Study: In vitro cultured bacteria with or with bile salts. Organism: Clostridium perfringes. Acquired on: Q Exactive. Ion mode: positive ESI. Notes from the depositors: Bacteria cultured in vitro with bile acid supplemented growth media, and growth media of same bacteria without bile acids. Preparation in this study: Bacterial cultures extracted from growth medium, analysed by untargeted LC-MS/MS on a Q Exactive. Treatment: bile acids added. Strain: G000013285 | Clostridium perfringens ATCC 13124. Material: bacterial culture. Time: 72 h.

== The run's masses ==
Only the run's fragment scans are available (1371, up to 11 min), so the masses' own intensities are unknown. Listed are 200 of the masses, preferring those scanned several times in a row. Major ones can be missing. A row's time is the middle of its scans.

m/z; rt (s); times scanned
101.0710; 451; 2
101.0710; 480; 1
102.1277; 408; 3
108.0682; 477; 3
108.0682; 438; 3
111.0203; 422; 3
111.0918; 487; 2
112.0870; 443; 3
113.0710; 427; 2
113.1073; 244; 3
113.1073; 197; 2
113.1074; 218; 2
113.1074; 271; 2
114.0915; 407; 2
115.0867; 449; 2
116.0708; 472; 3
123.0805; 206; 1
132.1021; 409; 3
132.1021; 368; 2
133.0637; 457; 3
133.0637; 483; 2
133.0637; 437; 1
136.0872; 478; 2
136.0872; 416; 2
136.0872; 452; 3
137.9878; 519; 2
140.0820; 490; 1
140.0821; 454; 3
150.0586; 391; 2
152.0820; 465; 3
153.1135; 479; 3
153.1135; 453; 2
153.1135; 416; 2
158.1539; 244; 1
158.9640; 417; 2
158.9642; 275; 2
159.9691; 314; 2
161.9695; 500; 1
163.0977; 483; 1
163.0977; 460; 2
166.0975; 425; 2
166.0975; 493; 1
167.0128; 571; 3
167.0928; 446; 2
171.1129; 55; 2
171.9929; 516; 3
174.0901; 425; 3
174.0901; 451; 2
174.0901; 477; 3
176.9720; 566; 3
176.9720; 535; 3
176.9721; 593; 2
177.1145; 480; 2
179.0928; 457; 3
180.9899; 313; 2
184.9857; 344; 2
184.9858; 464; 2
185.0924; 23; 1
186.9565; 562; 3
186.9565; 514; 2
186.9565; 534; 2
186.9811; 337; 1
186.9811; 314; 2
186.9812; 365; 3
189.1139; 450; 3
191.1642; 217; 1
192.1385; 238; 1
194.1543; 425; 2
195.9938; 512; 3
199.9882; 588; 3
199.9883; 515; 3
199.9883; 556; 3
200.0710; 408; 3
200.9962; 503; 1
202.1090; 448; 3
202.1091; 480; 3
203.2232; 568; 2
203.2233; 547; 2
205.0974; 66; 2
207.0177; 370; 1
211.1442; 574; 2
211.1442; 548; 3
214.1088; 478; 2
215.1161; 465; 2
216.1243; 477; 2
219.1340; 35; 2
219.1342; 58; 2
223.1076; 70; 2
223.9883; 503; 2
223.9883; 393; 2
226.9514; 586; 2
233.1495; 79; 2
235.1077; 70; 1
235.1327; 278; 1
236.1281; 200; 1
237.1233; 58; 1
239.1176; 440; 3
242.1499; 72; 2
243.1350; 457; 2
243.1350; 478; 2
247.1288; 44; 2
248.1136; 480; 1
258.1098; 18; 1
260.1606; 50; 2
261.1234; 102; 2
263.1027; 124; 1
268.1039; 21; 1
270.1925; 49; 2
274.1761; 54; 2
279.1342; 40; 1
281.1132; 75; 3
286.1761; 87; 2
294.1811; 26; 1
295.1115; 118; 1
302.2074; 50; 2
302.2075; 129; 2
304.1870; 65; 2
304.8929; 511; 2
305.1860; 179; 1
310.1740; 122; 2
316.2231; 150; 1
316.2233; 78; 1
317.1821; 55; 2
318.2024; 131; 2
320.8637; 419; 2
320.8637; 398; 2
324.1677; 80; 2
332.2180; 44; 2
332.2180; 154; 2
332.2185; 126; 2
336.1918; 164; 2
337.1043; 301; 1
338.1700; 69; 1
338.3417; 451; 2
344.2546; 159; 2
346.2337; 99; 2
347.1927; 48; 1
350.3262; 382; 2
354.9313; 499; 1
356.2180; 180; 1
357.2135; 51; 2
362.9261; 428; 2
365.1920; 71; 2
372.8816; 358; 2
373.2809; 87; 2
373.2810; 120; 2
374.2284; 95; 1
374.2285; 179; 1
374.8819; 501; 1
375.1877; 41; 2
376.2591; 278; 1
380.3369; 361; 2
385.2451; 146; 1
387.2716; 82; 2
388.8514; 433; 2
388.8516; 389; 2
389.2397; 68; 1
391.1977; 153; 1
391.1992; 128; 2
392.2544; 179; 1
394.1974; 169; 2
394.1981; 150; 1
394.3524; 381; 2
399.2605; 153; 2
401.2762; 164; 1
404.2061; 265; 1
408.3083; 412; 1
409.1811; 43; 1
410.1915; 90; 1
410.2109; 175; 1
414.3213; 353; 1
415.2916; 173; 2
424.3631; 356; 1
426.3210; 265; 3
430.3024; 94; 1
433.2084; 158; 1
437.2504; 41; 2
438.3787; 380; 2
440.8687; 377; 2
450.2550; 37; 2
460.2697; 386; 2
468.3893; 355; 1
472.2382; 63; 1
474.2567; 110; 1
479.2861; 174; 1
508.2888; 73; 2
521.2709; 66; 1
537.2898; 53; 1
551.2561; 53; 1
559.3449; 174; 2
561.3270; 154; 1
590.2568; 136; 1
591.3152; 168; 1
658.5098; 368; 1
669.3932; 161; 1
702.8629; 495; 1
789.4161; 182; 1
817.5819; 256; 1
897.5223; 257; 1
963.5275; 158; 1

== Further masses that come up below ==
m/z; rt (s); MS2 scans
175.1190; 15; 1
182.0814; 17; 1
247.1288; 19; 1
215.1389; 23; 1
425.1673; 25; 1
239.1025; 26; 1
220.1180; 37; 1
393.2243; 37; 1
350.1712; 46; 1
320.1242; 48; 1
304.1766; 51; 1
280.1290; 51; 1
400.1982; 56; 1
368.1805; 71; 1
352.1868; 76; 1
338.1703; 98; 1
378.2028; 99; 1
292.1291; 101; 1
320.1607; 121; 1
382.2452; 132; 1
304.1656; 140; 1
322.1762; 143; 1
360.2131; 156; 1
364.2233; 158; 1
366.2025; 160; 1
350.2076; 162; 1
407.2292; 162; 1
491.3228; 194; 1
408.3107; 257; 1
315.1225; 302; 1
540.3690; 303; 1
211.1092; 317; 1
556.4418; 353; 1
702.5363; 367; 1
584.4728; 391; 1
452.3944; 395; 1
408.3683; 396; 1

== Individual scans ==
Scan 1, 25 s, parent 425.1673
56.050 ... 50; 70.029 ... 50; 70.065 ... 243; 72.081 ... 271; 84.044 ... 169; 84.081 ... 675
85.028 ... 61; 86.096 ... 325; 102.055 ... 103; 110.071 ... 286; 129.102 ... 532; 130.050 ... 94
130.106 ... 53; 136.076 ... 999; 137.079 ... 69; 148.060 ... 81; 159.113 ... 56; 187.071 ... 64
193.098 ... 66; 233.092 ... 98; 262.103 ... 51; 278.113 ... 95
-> Tentatively Tyr-Asn-Glu, NC(=O)CC(NC(=O)C(N)Cc1ccc(O)cc1)C(=O)NC(CCC(=O)O)C(=O)O or a related isomer (C18H24N4O8, [M+H]+). Likely class: Polypeptides.

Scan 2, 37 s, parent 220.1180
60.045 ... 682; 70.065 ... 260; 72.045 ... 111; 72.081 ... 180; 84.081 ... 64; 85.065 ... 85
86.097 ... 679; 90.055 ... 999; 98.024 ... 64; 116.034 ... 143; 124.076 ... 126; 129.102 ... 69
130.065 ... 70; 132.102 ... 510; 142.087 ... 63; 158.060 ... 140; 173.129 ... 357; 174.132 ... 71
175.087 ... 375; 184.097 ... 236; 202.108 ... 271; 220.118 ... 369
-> Neutral losses: H2O to 202.108, 2 H2O to 184.097. Tentatively pantothenic acid, CC(C)(CO)C(O)C(=O)NCCC(=O)O (C9H17NO5, [M+H]+).
Ranked candidates for C9H17NO5 [M+H]+: pantothenic acid, CC(C)(CO)C(O)C(=O)NCCC(=O)O (0.58); other (0.42)

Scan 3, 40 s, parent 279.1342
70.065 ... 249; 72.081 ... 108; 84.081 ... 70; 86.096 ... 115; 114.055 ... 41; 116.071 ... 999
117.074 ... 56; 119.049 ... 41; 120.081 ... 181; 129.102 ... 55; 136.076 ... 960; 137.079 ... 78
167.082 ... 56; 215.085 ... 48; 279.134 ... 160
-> [M+H]+ of tyrosyl-proline (C14H18N2O4); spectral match. NC(Cc1ccc(O)cc1)C(=O)N1CCCC1C(=O)O. Class: Organic acids and derivatives > Carboxylic acids and derivatives.

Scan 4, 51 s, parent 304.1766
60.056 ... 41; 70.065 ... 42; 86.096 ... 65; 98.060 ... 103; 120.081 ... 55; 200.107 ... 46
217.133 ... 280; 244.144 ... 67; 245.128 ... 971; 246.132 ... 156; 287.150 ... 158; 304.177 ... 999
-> Neutral losses: NH3 to 287.150. [M+H]+ of C15H21N5O2; probably N=C(N)NCCCC1NC(=O)C(Cc2ccccc2)NC1=O or a near isomer. Likely class: Carboxylic acids and derivatives.

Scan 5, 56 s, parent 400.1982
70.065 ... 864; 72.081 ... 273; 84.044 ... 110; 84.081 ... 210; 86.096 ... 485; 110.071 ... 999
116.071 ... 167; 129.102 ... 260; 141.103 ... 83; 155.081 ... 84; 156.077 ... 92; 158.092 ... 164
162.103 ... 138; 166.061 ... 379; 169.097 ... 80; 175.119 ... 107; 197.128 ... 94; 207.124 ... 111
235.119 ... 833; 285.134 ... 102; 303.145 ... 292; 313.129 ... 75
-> [M+H]+ of C20H25N5O4; probably O=C(O)C(Cc1ccccc1)NC(=O)C(Cc1cnc[nH]1)NC(=O)C1CCCN1 or a near isomer. Likely class: Polypeptides.

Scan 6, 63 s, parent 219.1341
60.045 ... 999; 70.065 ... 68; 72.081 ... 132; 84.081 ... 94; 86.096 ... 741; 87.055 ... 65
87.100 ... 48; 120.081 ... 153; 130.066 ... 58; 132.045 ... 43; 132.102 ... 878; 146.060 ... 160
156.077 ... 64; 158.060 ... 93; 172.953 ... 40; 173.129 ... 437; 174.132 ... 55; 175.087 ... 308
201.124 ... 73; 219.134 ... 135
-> [M+H]+ of C9H18N2O4. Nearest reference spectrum Serylleucine, CC(C)CC(NC(=O)C(N)CO)C(=O)O; the fit is partial, so an isomer is as likely. Could also be Ser-Ile (CCC(C)C(NC(=O)C(N)CO)C(=O)O). (Organic acids and derivatives / Carboxylic acids and derivatives)

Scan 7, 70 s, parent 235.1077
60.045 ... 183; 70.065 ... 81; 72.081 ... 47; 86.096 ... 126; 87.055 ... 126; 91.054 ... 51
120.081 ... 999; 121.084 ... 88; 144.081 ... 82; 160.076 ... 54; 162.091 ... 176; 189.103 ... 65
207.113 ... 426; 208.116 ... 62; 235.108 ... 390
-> Neutral losses: CO to 207.113. Tentatively CYCLO(-PHE-SER), O=C1NC(Cc2ccccc2)C(=O)NC1CO or a related isomer (C12H14N2O3, [M+H]+). Likely class: Carboxylic acids and derivatives.

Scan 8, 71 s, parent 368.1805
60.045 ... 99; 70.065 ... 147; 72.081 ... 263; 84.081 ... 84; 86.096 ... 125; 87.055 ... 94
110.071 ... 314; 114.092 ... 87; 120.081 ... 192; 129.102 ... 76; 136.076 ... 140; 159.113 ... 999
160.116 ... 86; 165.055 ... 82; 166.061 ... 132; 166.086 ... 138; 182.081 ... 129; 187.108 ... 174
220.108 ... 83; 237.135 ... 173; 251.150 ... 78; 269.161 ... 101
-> Tentatively Ser-Val-Tyr, CC(C)C(NC(=O)C(N)CO)C(=O)NC(Cc1ccc(O)cc1)C(=O)O or a related isomer (C17H25N3O6, [M+H]+).
Ranked candidates for C17H25N3O6 [M+H]+: Ser-Val-Tyr, CC(C)C(NC(=O)C(N)CO)C(=O)NC(Cc1ccc(O)cc1)C(=O)O (0.28); Val-Ser-Tyr, CC(C)C(N)C(=O)NC(CO)C(=O)NC(Cc1ccc(O)cc1)C(=O)O (0.05); other (0.67)

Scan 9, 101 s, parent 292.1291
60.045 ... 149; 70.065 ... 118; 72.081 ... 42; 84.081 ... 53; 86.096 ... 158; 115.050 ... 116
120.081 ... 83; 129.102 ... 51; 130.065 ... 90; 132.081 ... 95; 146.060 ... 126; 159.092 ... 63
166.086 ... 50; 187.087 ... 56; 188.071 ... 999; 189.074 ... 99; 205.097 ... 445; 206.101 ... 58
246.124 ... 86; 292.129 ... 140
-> [M+H]+ of C14H17N3O4; probably NC(CO)C(=O)NC(Cc1c[nH]c2ccccc12)C(=O)O or a near isomer. Likely class: Carboxylic acids and derivatives.

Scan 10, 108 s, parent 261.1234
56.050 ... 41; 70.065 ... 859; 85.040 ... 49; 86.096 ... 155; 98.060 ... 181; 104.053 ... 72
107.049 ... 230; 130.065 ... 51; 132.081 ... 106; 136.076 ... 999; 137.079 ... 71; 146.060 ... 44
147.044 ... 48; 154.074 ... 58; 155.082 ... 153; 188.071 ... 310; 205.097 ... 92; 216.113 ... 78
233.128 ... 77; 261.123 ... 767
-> Tentative: cyclo(tyrosyl-prolyl) (C14H16N2O3, [M+H]+), Oc1ccc(CC2N=C(O)C3CCCN3C2=O)cc1, or a close isomer. (Carboxylic acids and derivatives)

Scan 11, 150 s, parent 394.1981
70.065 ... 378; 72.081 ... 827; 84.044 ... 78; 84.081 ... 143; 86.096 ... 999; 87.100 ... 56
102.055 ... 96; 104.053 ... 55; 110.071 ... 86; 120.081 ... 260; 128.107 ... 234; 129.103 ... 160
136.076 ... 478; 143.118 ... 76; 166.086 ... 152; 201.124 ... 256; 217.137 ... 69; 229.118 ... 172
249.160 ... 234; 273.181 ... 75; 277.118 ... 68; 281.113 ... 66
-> Tentatively Glu-Val-Phe, CC(C)C(NC(=O)C(N)CCC(=O)O)C(=O)NC(Cc1ccccc1)C(=O)O or a related isomer (C19H27N3O6, [M+H]+).

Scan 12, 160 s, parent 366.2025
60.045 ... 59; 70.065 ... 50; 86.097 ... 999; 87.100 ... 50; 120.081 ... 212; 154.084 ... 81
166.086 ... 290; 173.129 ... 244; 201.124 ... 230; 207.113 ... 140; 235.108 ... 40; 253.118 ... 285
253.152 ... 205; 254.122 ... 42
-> Tentatively Ile-Ser-Phe, CCC(C)C(N)C(=O)NC(CO)C(=O)NC(Cc1ccccc1)C(=O)O or a related isomer (C18H27N3O5, [M+H]+). Likely class: Polypeptides.

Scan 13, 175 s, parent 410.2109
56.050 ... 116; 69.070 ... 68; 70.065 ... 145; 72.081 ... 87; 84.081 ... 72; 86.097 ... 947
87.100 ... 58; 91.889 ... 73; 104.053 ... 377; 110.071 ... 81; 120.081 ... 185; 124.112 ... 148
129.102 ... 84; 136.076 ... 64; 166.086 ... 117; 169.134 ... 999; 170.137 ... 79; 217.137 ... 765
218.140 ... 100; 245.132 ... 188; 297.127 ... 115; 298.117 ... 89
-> Tentatively Ile-Met-Phe, CCC(C)C(N)C(=O)NC(CCSC)C(=O)NC(Cc1ccccc1)C(=O)O or a related isomer (C20H31N3O4S, [M+H]+). Likely class: Polypeptides.
Ranked candidates for C20H31N3O4S [M+H]+: Ile-Met-Phe, CCC(C)C(N)C(=O)NC(CCSC)C(=O)NC(Cc1ccccc1)C(=O)O (0.13); Leu-Met-Phe, CSCCC(NC(=O)C(N)CC(C)C)C(=O)NC(Cc1ccccc1)C(=O)O (0.07); other (0.80)

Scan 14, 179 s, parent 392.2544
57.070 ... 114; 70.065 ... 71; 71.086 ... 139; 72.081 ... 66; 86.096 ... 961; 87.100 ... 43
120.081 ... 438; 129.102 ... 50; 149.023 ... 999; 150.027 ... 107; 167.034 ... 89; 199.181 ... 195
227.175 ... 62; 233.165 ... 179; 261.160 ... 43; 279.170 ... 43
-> Tentatively Leu-Leu-Phe, CC(C)CC(N)C(=O)NC(CC(C)C)C(=O)NC(Cc1ccccc1)C(=O)O or a related isomer (C21H33N3O4, [M+H]+). Likely class: Polypeptides.
Ranked candidates for C21H33N3O4 [M+H]+: Leu-Leu-Phe, CC(C)CC(N)C(=O)NC(CC(C)C)C(=O)NC(Cc1ccccc1)C(=O)O (0.23); Leu-Ile-Phe, CCC(C)C(NC(=O)C(N)CC(C)C)C(=O)NC(Cc1ccccc1)C(=O)O (0.10); Ile-Leu-Phe, CCC(C)C(N)C(=O)NC(CC(C)C)C(=O)NC(Cc1ccccc1)C(=O)O (0.06); Ile-Ile-Phe, CCC(C)C(N)C(=O)NC(C(=O)NC(Cc1ccccc1)C(=O)O)C(C)CC (0.06); other (0.55)

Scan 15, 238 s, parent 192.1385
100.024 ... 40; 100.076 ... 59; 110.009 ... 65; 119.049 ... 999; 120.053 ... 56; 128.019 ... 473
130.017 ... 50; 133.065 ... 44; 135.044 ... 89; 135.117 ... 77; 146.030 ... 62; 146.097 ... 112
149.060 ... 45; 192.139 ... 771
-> Neutral losses: C2H6O to 146.097. [M+H]+ of C12H17NO, probably DEET, CCN(CC)C(=O)c1cccc(C)c1. Likely class: Benzene and substituted derivatives.
Ranked candidates for C12H17NO [M+H]+: DEET, CCN(CC)C(=O)c1cccc(C)c1 (0.88); N,N-diethyl-4-methylbenzamide, CCN(CC)C(=O)c1ccc(C)cc1 (0.04); other (0.08)

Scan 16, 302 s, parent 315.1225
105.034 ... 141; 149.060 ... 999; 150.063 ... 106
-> [M+H]+ of C18H18O5, probably Diethylene glycol dibenzoate, O=C(OCCOCCOC(=O)c1ccccc1)c1ccccc1. This scan alone may not settle the call.
Ranked candidates for C18H18O5 [M+H]+: Diethylene glycol dibenzoate, O=C(OCCOCCOC(=O)c1ccccc1)c1ccccc1 (0.78); other (0.22)

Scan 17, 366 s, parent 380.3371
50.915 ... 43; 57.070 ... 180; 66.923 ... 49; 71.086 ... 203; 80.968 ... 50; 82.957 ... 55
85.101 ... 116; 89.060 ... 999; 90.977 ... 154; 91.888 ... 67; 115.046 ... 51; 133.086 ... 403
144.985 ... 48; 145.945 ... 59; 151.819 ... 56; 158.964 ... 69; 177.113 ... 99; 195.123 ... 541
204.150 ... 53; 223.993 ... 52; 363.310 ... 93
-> [M+NH4]+ of C20H42O5; probably 3,6,9,12-Tetraoxatetracosan-1-ol, CCCCCCCCCCCCOCCOCCOCCOCCO or a near isomer. Likely class: Organooxygen compounds.

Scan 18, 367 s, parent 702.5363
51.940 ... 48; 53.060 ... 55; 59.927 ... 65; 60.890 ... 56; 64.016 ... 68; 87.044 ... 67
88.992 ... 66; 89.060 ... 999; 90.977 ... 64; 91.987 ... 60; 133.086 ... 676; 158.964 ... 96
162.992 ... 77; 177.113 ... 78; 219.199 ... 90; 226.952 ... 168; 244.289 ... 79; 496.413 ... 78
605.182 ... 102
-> Tentatively CCCCCCCCCCCCCOCCOCCOCCOCCOCCOCCOCCOCCOCCOCCOCCO or a related isomer (C35H72O12, [M+NH4]+). Likely class: Organooxygen compounds.

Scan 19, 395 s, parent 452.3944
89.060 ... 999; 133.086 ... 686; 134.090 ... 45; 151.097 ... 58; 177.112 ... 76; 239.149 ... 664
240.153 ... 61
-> [M+NH4]+ of C24H50O6; probably CCCCCCCCCCCCCCOCCOCCOCCOCCOCCO or a near isomer. Likely class: Organooxygen compounds.

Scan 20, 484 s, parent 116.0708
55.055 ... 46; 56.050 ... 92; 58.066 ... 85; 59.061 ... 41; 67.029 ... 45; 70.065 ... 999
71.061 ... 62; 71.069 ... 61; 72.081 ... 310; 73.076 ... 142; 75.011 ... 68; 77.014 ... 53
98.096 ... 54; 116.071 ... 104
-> Neutral losses: CO2 to 72.081, CH2O2 to 70.065. [M+H]+ of C5H9NO2, probably Proline, O=C(O)C1CCCN1. Likely class: Carboxylic acids and derivatives.
Ranked candidates for C5H9NO2 [M+H]+: Proline, O=C(O)C1CCCN1 (0.71); 2-(prop-1-enylamino)acetic acid, CC=CNCC(=O)O (0.05); other (0.24)

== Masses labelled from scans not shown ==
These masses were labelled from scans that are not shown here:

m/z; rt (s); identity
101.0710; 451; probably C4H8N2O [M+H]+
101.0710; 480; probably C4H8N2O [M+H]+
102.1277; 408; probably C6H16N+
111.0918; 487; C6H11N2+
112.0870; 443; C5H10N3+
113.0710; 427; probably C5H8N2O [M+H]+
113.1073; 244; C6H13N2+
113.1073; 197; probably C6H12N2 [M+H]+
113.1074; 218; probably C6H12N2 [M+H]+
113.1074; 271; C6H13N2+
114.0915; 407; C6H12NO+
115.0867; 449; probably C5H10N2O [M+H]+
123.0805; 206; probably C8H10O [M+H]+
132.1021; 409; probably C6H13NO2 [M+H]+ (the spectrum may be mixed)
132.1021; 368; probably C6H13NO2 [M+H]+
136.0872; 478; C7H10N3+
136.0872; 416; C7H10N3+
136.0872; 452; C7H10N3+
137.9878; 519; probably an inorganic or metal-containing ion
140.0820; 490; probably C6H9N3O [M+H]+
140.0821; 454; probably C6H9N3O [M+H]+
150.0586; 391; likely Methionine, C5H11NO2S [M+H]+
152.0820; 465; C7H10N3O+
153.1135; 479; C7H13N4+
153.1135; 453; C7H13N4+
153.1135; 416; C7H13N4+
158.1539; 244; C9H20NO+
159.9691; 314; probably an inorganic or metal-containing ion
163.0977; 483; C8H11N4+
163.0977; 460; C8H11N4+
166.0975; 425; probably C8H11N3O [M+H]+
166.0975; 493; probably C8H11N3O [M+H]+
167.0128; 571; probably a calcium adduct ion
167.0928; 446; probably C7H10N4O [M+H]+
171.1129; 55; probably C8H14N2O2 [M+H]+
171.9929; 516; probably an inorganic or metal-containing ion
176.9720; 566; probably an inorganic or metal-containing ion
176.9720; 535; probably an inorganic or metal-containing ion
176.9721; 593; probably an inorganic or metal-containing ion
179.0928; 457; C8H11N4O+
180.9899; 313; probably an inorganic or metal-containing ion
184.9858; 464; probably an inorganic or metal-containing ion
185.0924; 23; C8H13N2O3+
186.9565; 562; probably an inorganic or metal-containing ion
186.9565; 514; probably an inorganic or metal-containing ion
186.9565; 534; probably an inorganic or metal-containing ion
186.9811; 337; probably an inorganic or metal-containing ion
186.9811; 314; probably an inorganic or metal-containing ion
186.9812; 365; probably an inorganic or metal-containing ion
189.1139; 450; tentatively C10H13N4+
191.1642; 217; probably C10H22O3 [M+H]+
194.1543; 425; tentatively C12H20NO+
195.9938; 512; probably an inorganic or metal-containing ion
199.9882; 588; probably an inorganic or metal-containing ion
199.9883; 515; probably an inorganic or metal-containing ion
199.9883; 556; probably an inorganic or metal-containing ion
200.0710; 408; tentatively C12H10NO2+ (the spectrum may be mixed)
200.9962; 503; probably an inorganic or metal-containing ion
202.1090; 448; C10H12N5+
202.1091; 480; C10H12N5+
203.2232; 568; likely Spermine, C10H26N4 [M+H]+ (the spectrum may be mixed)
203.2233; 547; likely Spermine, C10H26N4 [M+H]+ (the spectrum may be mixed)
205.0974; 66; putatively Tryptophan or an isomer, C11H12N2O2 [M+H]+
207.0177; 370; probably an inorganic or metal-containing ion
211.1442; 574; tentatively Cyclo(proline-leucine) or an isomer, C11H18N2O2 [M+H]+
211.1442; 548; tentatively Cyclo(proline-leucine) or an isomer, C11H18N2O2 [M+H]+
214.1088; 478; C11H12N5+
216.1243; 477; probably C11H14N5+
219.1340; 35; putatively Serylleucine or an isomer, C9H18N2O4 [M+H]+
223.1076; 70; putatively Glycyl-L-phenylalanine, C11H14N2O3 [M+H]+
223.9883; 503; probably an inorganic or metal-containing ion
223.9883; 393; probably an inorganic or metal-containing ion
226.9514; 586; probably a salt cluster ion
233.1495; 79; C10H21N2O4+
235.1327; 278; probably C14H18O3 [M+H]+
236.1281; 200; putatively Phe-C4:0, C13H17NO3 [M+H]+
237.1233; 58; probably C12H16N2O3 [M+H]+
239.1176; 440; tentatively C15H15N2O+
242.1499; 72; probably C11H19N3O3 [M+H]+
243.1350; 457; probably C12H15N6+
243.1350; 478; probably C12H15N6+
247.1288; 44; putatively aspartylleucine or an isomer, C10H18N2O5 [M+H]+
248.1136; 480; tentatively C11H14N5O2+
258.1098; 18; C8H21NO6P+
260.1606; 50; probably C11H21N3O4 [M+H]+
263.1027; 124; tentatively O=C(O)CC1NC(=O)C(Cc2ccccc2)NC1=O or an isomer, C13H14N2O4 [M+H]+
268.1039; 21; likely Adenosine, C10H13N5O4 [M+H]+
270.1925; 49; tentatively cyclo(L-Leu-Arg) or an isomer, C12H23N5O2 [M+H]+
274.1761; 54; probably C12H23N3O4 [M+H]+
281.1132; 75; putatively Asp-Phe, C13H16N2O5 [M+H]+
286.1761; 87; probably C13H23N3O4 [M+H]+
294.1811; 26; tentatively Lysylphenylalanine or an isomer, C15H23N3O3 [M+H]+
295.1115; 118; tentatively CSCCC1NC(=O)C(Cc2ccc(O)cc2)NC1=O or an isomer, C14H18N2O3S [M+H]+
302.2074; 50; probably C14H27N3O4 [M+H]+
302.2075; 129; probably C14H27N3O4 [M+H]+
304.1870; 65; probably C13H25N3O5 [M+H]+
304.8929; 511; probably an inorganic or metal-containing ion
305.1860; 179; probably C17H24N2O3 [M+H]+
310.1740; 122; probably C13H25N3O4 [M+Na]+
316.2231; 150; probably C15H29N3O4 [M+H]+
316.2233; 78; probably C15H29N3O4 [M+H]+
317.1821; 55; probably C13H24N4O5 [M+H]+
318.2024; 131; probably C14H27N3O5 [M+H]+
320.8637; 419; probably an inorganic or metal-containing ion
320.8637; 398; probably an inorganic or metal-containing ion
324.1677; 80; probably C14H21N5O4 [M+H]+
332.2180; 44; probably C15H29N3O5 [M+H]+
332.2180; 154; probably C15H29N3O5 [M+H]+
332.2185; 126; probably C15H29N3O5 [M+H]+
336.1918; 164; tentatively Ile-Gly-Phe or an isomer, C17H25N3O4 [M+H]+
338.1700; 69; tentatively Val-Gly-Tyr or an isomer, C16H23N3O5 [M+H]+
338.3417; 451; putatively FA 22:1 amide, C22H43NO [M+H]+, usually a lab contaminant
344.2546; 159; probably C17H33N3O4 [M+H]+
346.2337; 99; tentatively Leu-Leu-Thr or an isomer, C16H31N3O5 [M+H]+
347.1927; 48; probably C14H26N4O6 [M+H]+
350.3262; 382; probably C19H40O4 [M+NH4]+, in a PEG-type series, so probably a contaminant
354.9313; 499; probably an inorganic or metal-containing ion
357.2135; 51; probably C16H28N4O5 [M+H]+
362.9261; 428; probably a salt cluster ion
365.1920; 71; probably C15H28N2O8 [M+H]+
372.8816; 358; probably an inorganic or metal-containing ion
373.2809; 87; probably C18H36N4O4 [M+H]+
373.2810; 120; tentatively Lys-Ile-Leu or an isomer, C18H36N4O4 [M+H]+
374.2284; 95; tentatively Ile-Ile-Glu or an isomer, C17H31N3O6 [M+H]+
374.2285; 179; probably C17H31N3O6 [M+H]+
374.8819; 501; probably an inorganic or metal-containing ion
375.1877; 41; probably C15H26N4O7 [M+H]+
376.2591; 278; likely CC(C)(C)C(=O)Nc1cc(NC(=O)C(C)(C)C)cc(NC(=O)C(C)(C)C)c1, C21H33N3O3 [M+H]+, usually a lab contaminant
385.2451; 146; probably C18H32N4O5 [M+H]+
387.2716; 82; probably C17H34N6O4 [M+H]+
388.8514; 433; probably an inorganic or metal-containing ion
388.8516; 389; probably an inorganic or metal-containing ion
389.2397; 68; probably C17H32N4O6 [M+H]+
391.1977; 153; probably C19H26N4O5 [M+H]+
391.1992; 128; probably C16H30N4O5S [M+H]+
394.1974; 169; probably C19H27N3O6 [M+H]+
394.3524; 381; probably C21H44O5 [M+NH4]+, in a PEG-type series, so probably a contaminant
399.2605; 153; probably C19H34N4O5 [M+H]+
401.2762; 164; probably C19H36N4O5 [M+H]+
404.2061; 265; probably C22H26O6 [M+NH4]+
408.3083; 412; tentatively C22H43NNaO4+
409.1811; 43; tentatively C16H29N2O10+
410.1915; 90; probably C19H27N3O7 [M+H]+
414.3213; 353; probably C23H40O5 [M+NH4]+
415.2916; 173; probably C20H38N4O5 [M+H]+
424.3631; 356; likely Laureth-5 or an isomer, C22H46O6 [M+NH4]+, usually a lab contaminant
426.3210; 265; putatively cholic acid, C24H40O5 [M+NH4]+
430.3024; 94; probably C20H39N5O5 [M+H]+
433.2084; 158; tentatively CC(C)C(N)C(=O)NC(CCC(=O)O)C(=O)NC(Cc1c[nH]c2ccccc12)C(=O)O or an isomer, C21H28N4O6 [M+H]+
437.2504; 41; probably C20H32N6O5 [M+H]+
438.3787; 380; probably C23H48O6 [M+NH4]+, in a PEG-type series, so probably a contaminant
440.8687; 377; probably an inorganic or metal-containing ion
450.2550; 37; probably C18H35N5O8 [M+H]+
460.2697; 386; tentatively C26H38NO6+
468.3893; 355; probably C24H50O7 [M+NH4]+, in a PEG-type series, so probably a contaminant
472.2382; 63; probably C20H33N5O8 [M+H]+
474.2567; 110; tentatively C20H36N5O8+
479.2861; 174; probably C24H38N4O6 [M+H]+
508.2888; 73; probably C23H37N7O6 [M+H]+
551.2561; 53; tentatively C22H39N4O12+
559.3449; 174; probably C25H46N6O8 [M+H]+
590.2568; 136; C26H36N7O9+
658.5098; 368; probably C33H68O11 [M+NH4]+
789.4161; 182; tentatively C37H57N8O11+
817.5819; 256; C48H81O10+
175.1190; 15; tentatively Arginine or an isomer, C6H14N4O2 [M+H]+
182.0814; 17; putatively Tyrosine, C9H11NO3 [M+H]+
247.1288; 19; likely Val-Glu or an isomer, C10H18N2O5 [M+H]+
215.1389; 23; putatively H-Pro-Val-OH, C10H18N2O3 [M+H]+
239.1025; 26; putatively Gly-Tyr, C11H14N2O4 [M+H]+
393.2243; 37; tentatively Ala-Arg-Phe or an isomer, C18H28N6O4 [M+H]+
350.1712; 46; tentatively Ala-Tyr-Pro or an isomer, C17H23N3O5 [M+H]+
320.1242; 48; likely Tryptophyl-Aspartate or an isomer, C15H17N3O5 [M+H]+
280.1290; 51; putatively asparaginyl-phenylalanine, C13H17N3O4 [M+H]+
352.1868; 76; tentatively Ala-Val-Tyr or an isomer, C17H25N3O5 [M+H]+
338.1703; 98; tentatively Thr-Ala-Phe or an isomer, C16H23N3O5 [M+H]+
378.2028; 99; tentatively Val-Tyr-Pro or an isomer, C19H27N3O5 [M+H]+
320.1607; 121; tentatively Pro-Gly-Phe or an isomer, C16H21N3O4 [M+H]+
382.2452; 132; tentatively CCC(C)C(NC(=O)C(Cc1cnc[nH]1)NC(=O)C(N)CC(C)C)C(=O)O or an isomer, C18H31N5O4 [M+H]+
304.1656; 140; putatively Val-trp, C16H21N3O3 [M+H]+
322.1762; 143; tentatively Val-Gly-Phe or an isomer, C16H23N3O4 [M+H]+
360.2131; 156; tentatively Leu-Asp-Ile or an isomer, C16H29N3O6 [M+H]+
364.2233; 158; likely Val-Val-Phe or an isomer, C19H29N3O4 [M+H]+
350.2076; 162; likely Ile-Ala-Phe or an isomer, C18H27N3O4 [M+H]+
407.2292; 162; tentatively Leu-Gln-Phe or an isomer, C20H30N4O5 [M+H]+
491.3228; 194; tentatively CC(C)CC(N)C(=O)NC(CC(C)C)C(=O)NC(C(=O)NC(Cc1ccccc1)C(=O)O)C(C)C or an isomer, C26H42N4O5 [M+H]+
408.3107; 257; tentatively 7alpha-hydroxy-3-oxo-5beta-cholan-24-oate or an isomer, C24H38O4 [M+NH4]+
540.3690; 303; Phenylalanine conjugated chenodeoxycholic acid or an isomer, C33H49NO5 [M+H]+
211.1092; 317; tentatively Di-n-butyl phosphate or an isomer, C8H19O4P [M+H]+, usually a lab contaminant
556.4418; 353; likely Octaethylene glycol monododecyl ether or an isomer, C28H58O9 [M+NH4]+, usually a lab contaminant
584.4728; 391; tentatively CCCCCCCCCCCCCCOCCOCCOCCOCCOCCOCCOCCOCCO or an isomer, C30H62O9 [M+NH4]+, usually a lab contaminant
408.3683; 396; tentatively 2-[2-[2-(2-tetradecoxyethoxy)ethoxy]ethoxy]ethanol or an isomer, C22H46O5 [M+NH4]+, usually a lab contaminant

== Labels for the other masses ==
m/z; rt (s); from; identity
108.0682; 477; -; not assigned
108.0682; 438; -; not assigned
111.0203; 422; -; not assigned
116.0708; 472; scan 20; likely Proline, C5H9NO2 [M+H]+
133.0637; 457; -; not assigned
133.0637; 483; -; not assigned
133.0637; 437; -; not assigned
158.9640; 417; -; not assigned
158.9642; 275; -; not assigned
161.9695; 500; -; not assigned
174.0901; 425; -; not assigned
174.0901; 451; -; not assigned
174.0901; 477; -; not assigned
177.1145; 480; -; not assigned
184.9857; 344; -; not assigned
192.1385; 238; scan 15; likely DEET, C12H17NO [M+H]+
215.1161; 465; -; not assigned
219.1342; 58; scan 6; tentatively Serylleucine or an isomer, C9H18N2O4 [M+H]+
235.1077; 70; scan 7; tentatively CYCLO(-PHE-SER) or an isomer, C12H14N2O3 [M+H]+
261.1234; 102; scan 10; tentatively cyclo(tyrosyl-prolyl) or an isomer, C14H16N2O3 [M+H]+
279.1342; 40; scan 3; putatively tyrosyl-proline, C14H18N2O4 [M+H]+
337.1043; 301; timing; probably [M+Na]+ of the molecule that gives 315.1225 (likely Diethylene glycol dibenzoate), usually a lab contaminant
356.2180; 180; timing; probably [M+H-H2O]+ of the molecule that gives 374.2285 (C17H31N3O6)
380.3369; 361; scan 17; likely 3,6,9,12-Tetraoxatetracosan-1-ol or an isomer, C20H42O5 [M+NH4]+, usually a lab contaminant
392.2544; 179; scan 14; tentatively Leu-Leu-Phe or an isomer, C21H33N3O4 [M+H]+
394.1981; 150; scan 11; tentatively Glu-Val-Phe or an isomer, C19H27N3O6 [M+H]+
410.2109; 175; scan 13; tentatively Ile-Met-Phe or an isomer, C20H31N3O4S [M+H]+
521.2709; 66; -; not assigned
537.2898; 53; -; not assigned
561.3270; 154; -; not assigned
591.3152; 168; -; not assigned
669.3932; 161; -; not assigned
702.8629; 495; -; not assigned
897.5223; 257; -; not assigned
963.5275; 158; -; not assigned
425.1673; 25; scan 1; tentatively Tyr-Asn-Glu or an isomer, C18H24N4O8 [M+H]+
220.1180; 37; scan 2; tentatively pantothenic acid, C9H17NO5 [M+H]+
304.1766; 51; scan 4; likely N=C(N)NCCCC1NC(=O)C(Cc2ccccc2)NC1=O or an isomer, C15H21N5O2 [M+H]+
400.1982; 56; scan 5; likely O=C(O)C(Cc1ccccc1)NC(=O)C(Cc1cnc[nH]1)NC(=O)C1CCCN1 or an isomer, C20H25N5O4 [M+H]+
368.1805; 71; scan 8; tentatively Ser-Val-Tyr or an isomer, C17H25N3O6 [M+H]+
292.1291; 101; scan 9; likely NC(CO)C(=O)NC(Cc1c[nH]c2ccccc12)C(=O)O or an isomer, C14H17N3O4 [M+H]+
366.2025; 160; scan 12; tentatively Ile-Ser-Phe or an isomer, C18H27N3O5 [M+H]+
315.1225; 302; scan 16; likely Diethylene glycol dibenzoate, C18H18O5 [M+H]+, usually a lab contaminant
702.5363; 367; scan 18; tentatively CCCCCCCCCCCCCOCCOCCOCCOCCOCCOCCOCCOCCOCCOCCOCCO or an isomer, C35H72O12 [M+NH4]+, usually a lab contaminant
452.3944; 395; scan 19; likely CCCCCCCCCCCCCCOCCOCCOCCOCCOCCO or an isomer, C24H50O6 [M+NH4]+, usually a lab contaminant

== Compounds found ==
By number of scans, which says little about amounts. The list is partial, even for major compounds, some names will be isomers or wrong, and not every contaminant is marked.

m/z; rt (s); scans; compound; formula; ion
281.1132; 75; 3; putatively Asp-Phe; C13H16N2O5; [M+H]+
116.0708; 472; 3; likely Proline; C5H9NO2; [M+H]+
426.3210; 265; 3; putatively cholic acid; C24H40O5; [M+NH4]+
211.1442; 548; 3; tentatively Cyclo(proline-leucine) or an isomer; C11H18N2O2; [M+H]+
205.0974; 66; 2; putatively Tryptophan or an isomer; C11H12N2O2; [M+H]+
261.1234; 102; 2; tentatively cyclo(tyrosyl-prolyl) or an isomer; C14H16N2O3; [M+H]+
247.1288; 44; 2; putatively aspartylleucine or an isomer; C10H18N2O5; [M+H]+
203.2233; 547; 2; likely Spermine (the spectrum may be mixed); C10H26N4; [M+H]+
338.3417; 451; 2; putatively FA 22:1 amide, usually a lab contaminant; C22H43NO; [M+H]+
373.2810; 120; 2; tentatively Lys-Ile-Leu or an isomer; C18H36N4O4; [M+H]+
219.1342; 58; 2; tentatively Serylleucine or an isomer; C9H18N2O4; [M+H]+
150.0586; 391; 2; likely Methionine; C5H11NO2S; [M+H]+
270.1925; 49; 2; tentatively cyclo(L-Leu-Arg) or an isomer; C12H23N5O2; [M+H]+
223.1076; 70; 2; putatively Glycyl-L-phenylalanine; C11H14N2O3; [M+H]+
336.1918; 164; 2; tentatively Ile-Gly-Phe or an isomer; C17H25N3O4; [M+H]+
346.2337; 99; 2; tentatively Leu-Leu-Thr or an isomer; C16H31N3O5; [M+H]+
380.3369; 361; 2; likely 3,6,9,12-Tetraoxatetracosan-1-ol or an isomer, usually a lab contaminant; C20H42O5; [M+NH4]+
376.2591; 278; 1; likely CC(C)(C)C(=O)Nc1cc(NC(=O)C(C)(C)C)cc(NC(=O)C(C)(C)C)c1, usually a lab contaminant; C21H33N3O3; [M+H]+
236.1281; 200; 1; putatively Phe-C4:0; C13H17NO3; [M+H]+
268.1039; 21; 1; likely Adenosine; C10H13N5O4; [M+H]+
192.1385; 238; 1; likely DEET; C12H17NO; [M+H]+
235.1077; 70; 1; tentatively CYCLO(-PHE-SER) or an isomer; C12H14N2O3; [M+H]+
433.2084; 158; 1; tentatively CC(C)C(N)C(=O)NC(CCC(=O)O)C(=O)NC(Cc1c[nH]c2ccccc12)C(=O)O or an isomer; C21H28N4O6; [M+H]+
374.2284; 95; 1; tentatively Ile-Ile-Glu or an isomer; C17H31N3O6; [M+H]+
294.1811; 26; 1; tentatively Lysylphenylalanine or an isomer; C15H23N3O3; [M+H]+
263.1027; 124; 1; tentatively O=C(O)CC1NC(=O)C(Cc2ccccc2)NC1=O or an isomer; C13H14N2O4; [M+H]+
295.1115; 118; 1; tentatively CSCCC1NC(=O)C(Cc2ccc(O)cc2)NC1=O or an isomer; C14H18N2O3S; [M+H]+
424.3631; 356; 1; likely Laureth-5 or an isomer, usually a lab contaminant; C22H46O6; [M+NH4]+
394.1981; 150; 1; tentatively Glu-Val-Phe or an isomer; C19H27N3O6; [M+H]+
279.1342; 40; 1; putatively tyrosyl-proline; C14H18N2O4; [M+H]+
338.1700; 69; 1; tentatively Val-Gly-Tyr or an isomer; C16H23N3O5; [M+H]+
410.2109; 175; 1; tentatively Ile-Met-Phe or an isomer; C20H31N3O4S; [M+H]+
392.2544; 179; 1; tentatively Leu-Leu-Phe or an isomer; C21H33N3O4; [M+H]+
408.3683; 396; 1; tentatively 2-[2-[2-(2-tetradecoxyethoxy)ethoxy]ethoxy]ethanol or an isomer, usually a lab contaminant; C22H46O5; [M+NH4]+
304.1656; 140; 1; putatively Val-trp; C16H21N3O3; [M+H]+
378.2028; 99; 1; tentatively Val-Tyr-Pro or an isomer; C19H27N3O5; [M+H]+
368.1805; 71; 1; tentatively Ser-Val-Tyr or an isomer; C17H25N3O6; [M+H]+
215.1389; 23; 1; putatively H-Pro-Val-OH; C10H18N2O3; [M+H]+
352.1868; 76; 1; tentatively Ala-Val-Tyr or an isomer; C17H25N3O5; [M+H]+
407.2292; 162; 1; tentatively Leu-Gln-Phe or an isomer; C20H30N4O5; [M+H]+
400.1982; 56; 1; likely O=C(O)C(Cc1ccccc1)NC(=O)C(Cc1cnc[nH]1)NC(=O)C1CCCN1 or an isomer; C20H25N5O4; [M+H]+
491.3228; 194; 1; tentatively CC(C)CC(N)C(=O)NC(CC(C)C)C(=O)NC(C(=O)NC(Cc1ccccc1)C(=O)O)C(C)C or an isomer; C26H42N4O5; [M+H]+
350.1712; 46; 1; tentatively Ala-Tyr-Pro or an isomer; C17H23N3O5; [M+H]+
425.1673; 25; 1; tentatively Tyr-Asn-Glu or an isomer; C18H24N4O8; [M+H]+
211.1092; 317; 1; tentatively Di-n-butyl phosphate or an isomer, usually a lab contaminant; C8H19O4P; [M+H]+
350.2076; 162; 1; likely Ile-Ala-Phe or an isomer; C18H27N3O4; [M+H]+
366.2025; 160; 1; tentatively Ile-Ser-Phe or an isomer; C18H27N3O5; [M+H]+
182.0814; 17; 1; putatively Tyrosine; C9H11NO3; [M+H]+
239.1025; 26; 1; putatively Gly-Tyr; C11H14N2O4; [M+H]+
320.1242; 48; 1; likely Tryptophyl-Aspartate or an isomer; C15H17N3O5; [M+H]+
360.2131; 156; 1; tentatively Leu-Asp-Ile or an isomer; C16H29N3O6; [M+H]+
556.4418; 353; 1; likely Octaethylene glycol monododecyl ether or an isomer, usually a lab contaminant; C28H58O9; [M+NH4]+
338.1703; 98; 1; tentatively Thr-Ala-Phe or an isomer; C16H23N3O5; [M+H]+
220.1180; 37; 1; tentatively pantothenic acid; C9H17NO5; [M+H]+
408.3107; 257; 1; tentatively 7alpha-hydroxy-3-oxo-5beta-cholan-24-oate or an isomer; C24H38O4; [M+NH4]+
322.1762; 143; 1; tentatively Val-Gly-Phe or an isomer; C16H23N3O4; [M+H]+
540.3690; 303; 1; Phenylalanine conjugated chenodeoxycholic acid or an isomer; C33H49NO5; [M+H]+
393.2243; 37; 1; tentatively Ala-Arg-Phe or an isomer; C18H28N6O4; [M+H]+
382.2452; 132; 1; tentatively CCC(C)C(NC(=O)C(Cc1cnc[nH]1)NC(=O)C(N)CC(C)C)C(=O)O or an isomer; C18H31N5O4; [M+H]+
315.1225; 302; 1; likely Diethylene glycol dibenzoate, usually a lab contaminant; C18H18O5; [M+H]+
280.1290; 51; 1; putatively asparaginyl-phenylalanine; C13H17N3O4; [M+H]+
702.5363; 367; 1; tentatively CCCCCCCCCCCCCOCCOCCOCCOCCOCCOCCOCCOCCOCCOCCOCCO or an isomer, usually a lab contaminant; C35H72O12; [M+NH4]+
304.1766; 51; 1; likely N=C(N)NCCCC1NC(=O)C(Cc2ccccc2)NC1=O or an isomer; C15H21N5O2; [M+H]+
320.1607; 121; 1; tentatively Pro-Gly-Phe or an isomer; C16H21N3O4; [M+H]+
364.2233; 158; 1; likely Val-Val-Phe or an isomer; C19H29N3O4; [M+H]+
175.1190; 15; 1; tentatively Arginine or an isomer; C6H14N4O2; [M+H]+
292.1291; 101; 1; likely NC(CO)C(=O)NC(Cc1c[nH]c2ccccc12)C(=O)O or an isomer; C14H17N3O4; [M+H]+
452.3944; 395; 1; likely CCCCCCCCCCCCCCOCCOCCOCCOCCOCCO or an isomer, usually a lab contaminant; C24H50O6; [M+NH4]+
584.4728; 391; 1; tentatively CCCCCCCCCCCCCCOCCOCCOCCOCCOCCOCCOCCOCCO or an isomer, usually a lab contaminant; C30H62O9; [M+NH4]+
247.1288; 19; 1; likely Val-Glu or an isomer; C10H18N2O5; [M+H]+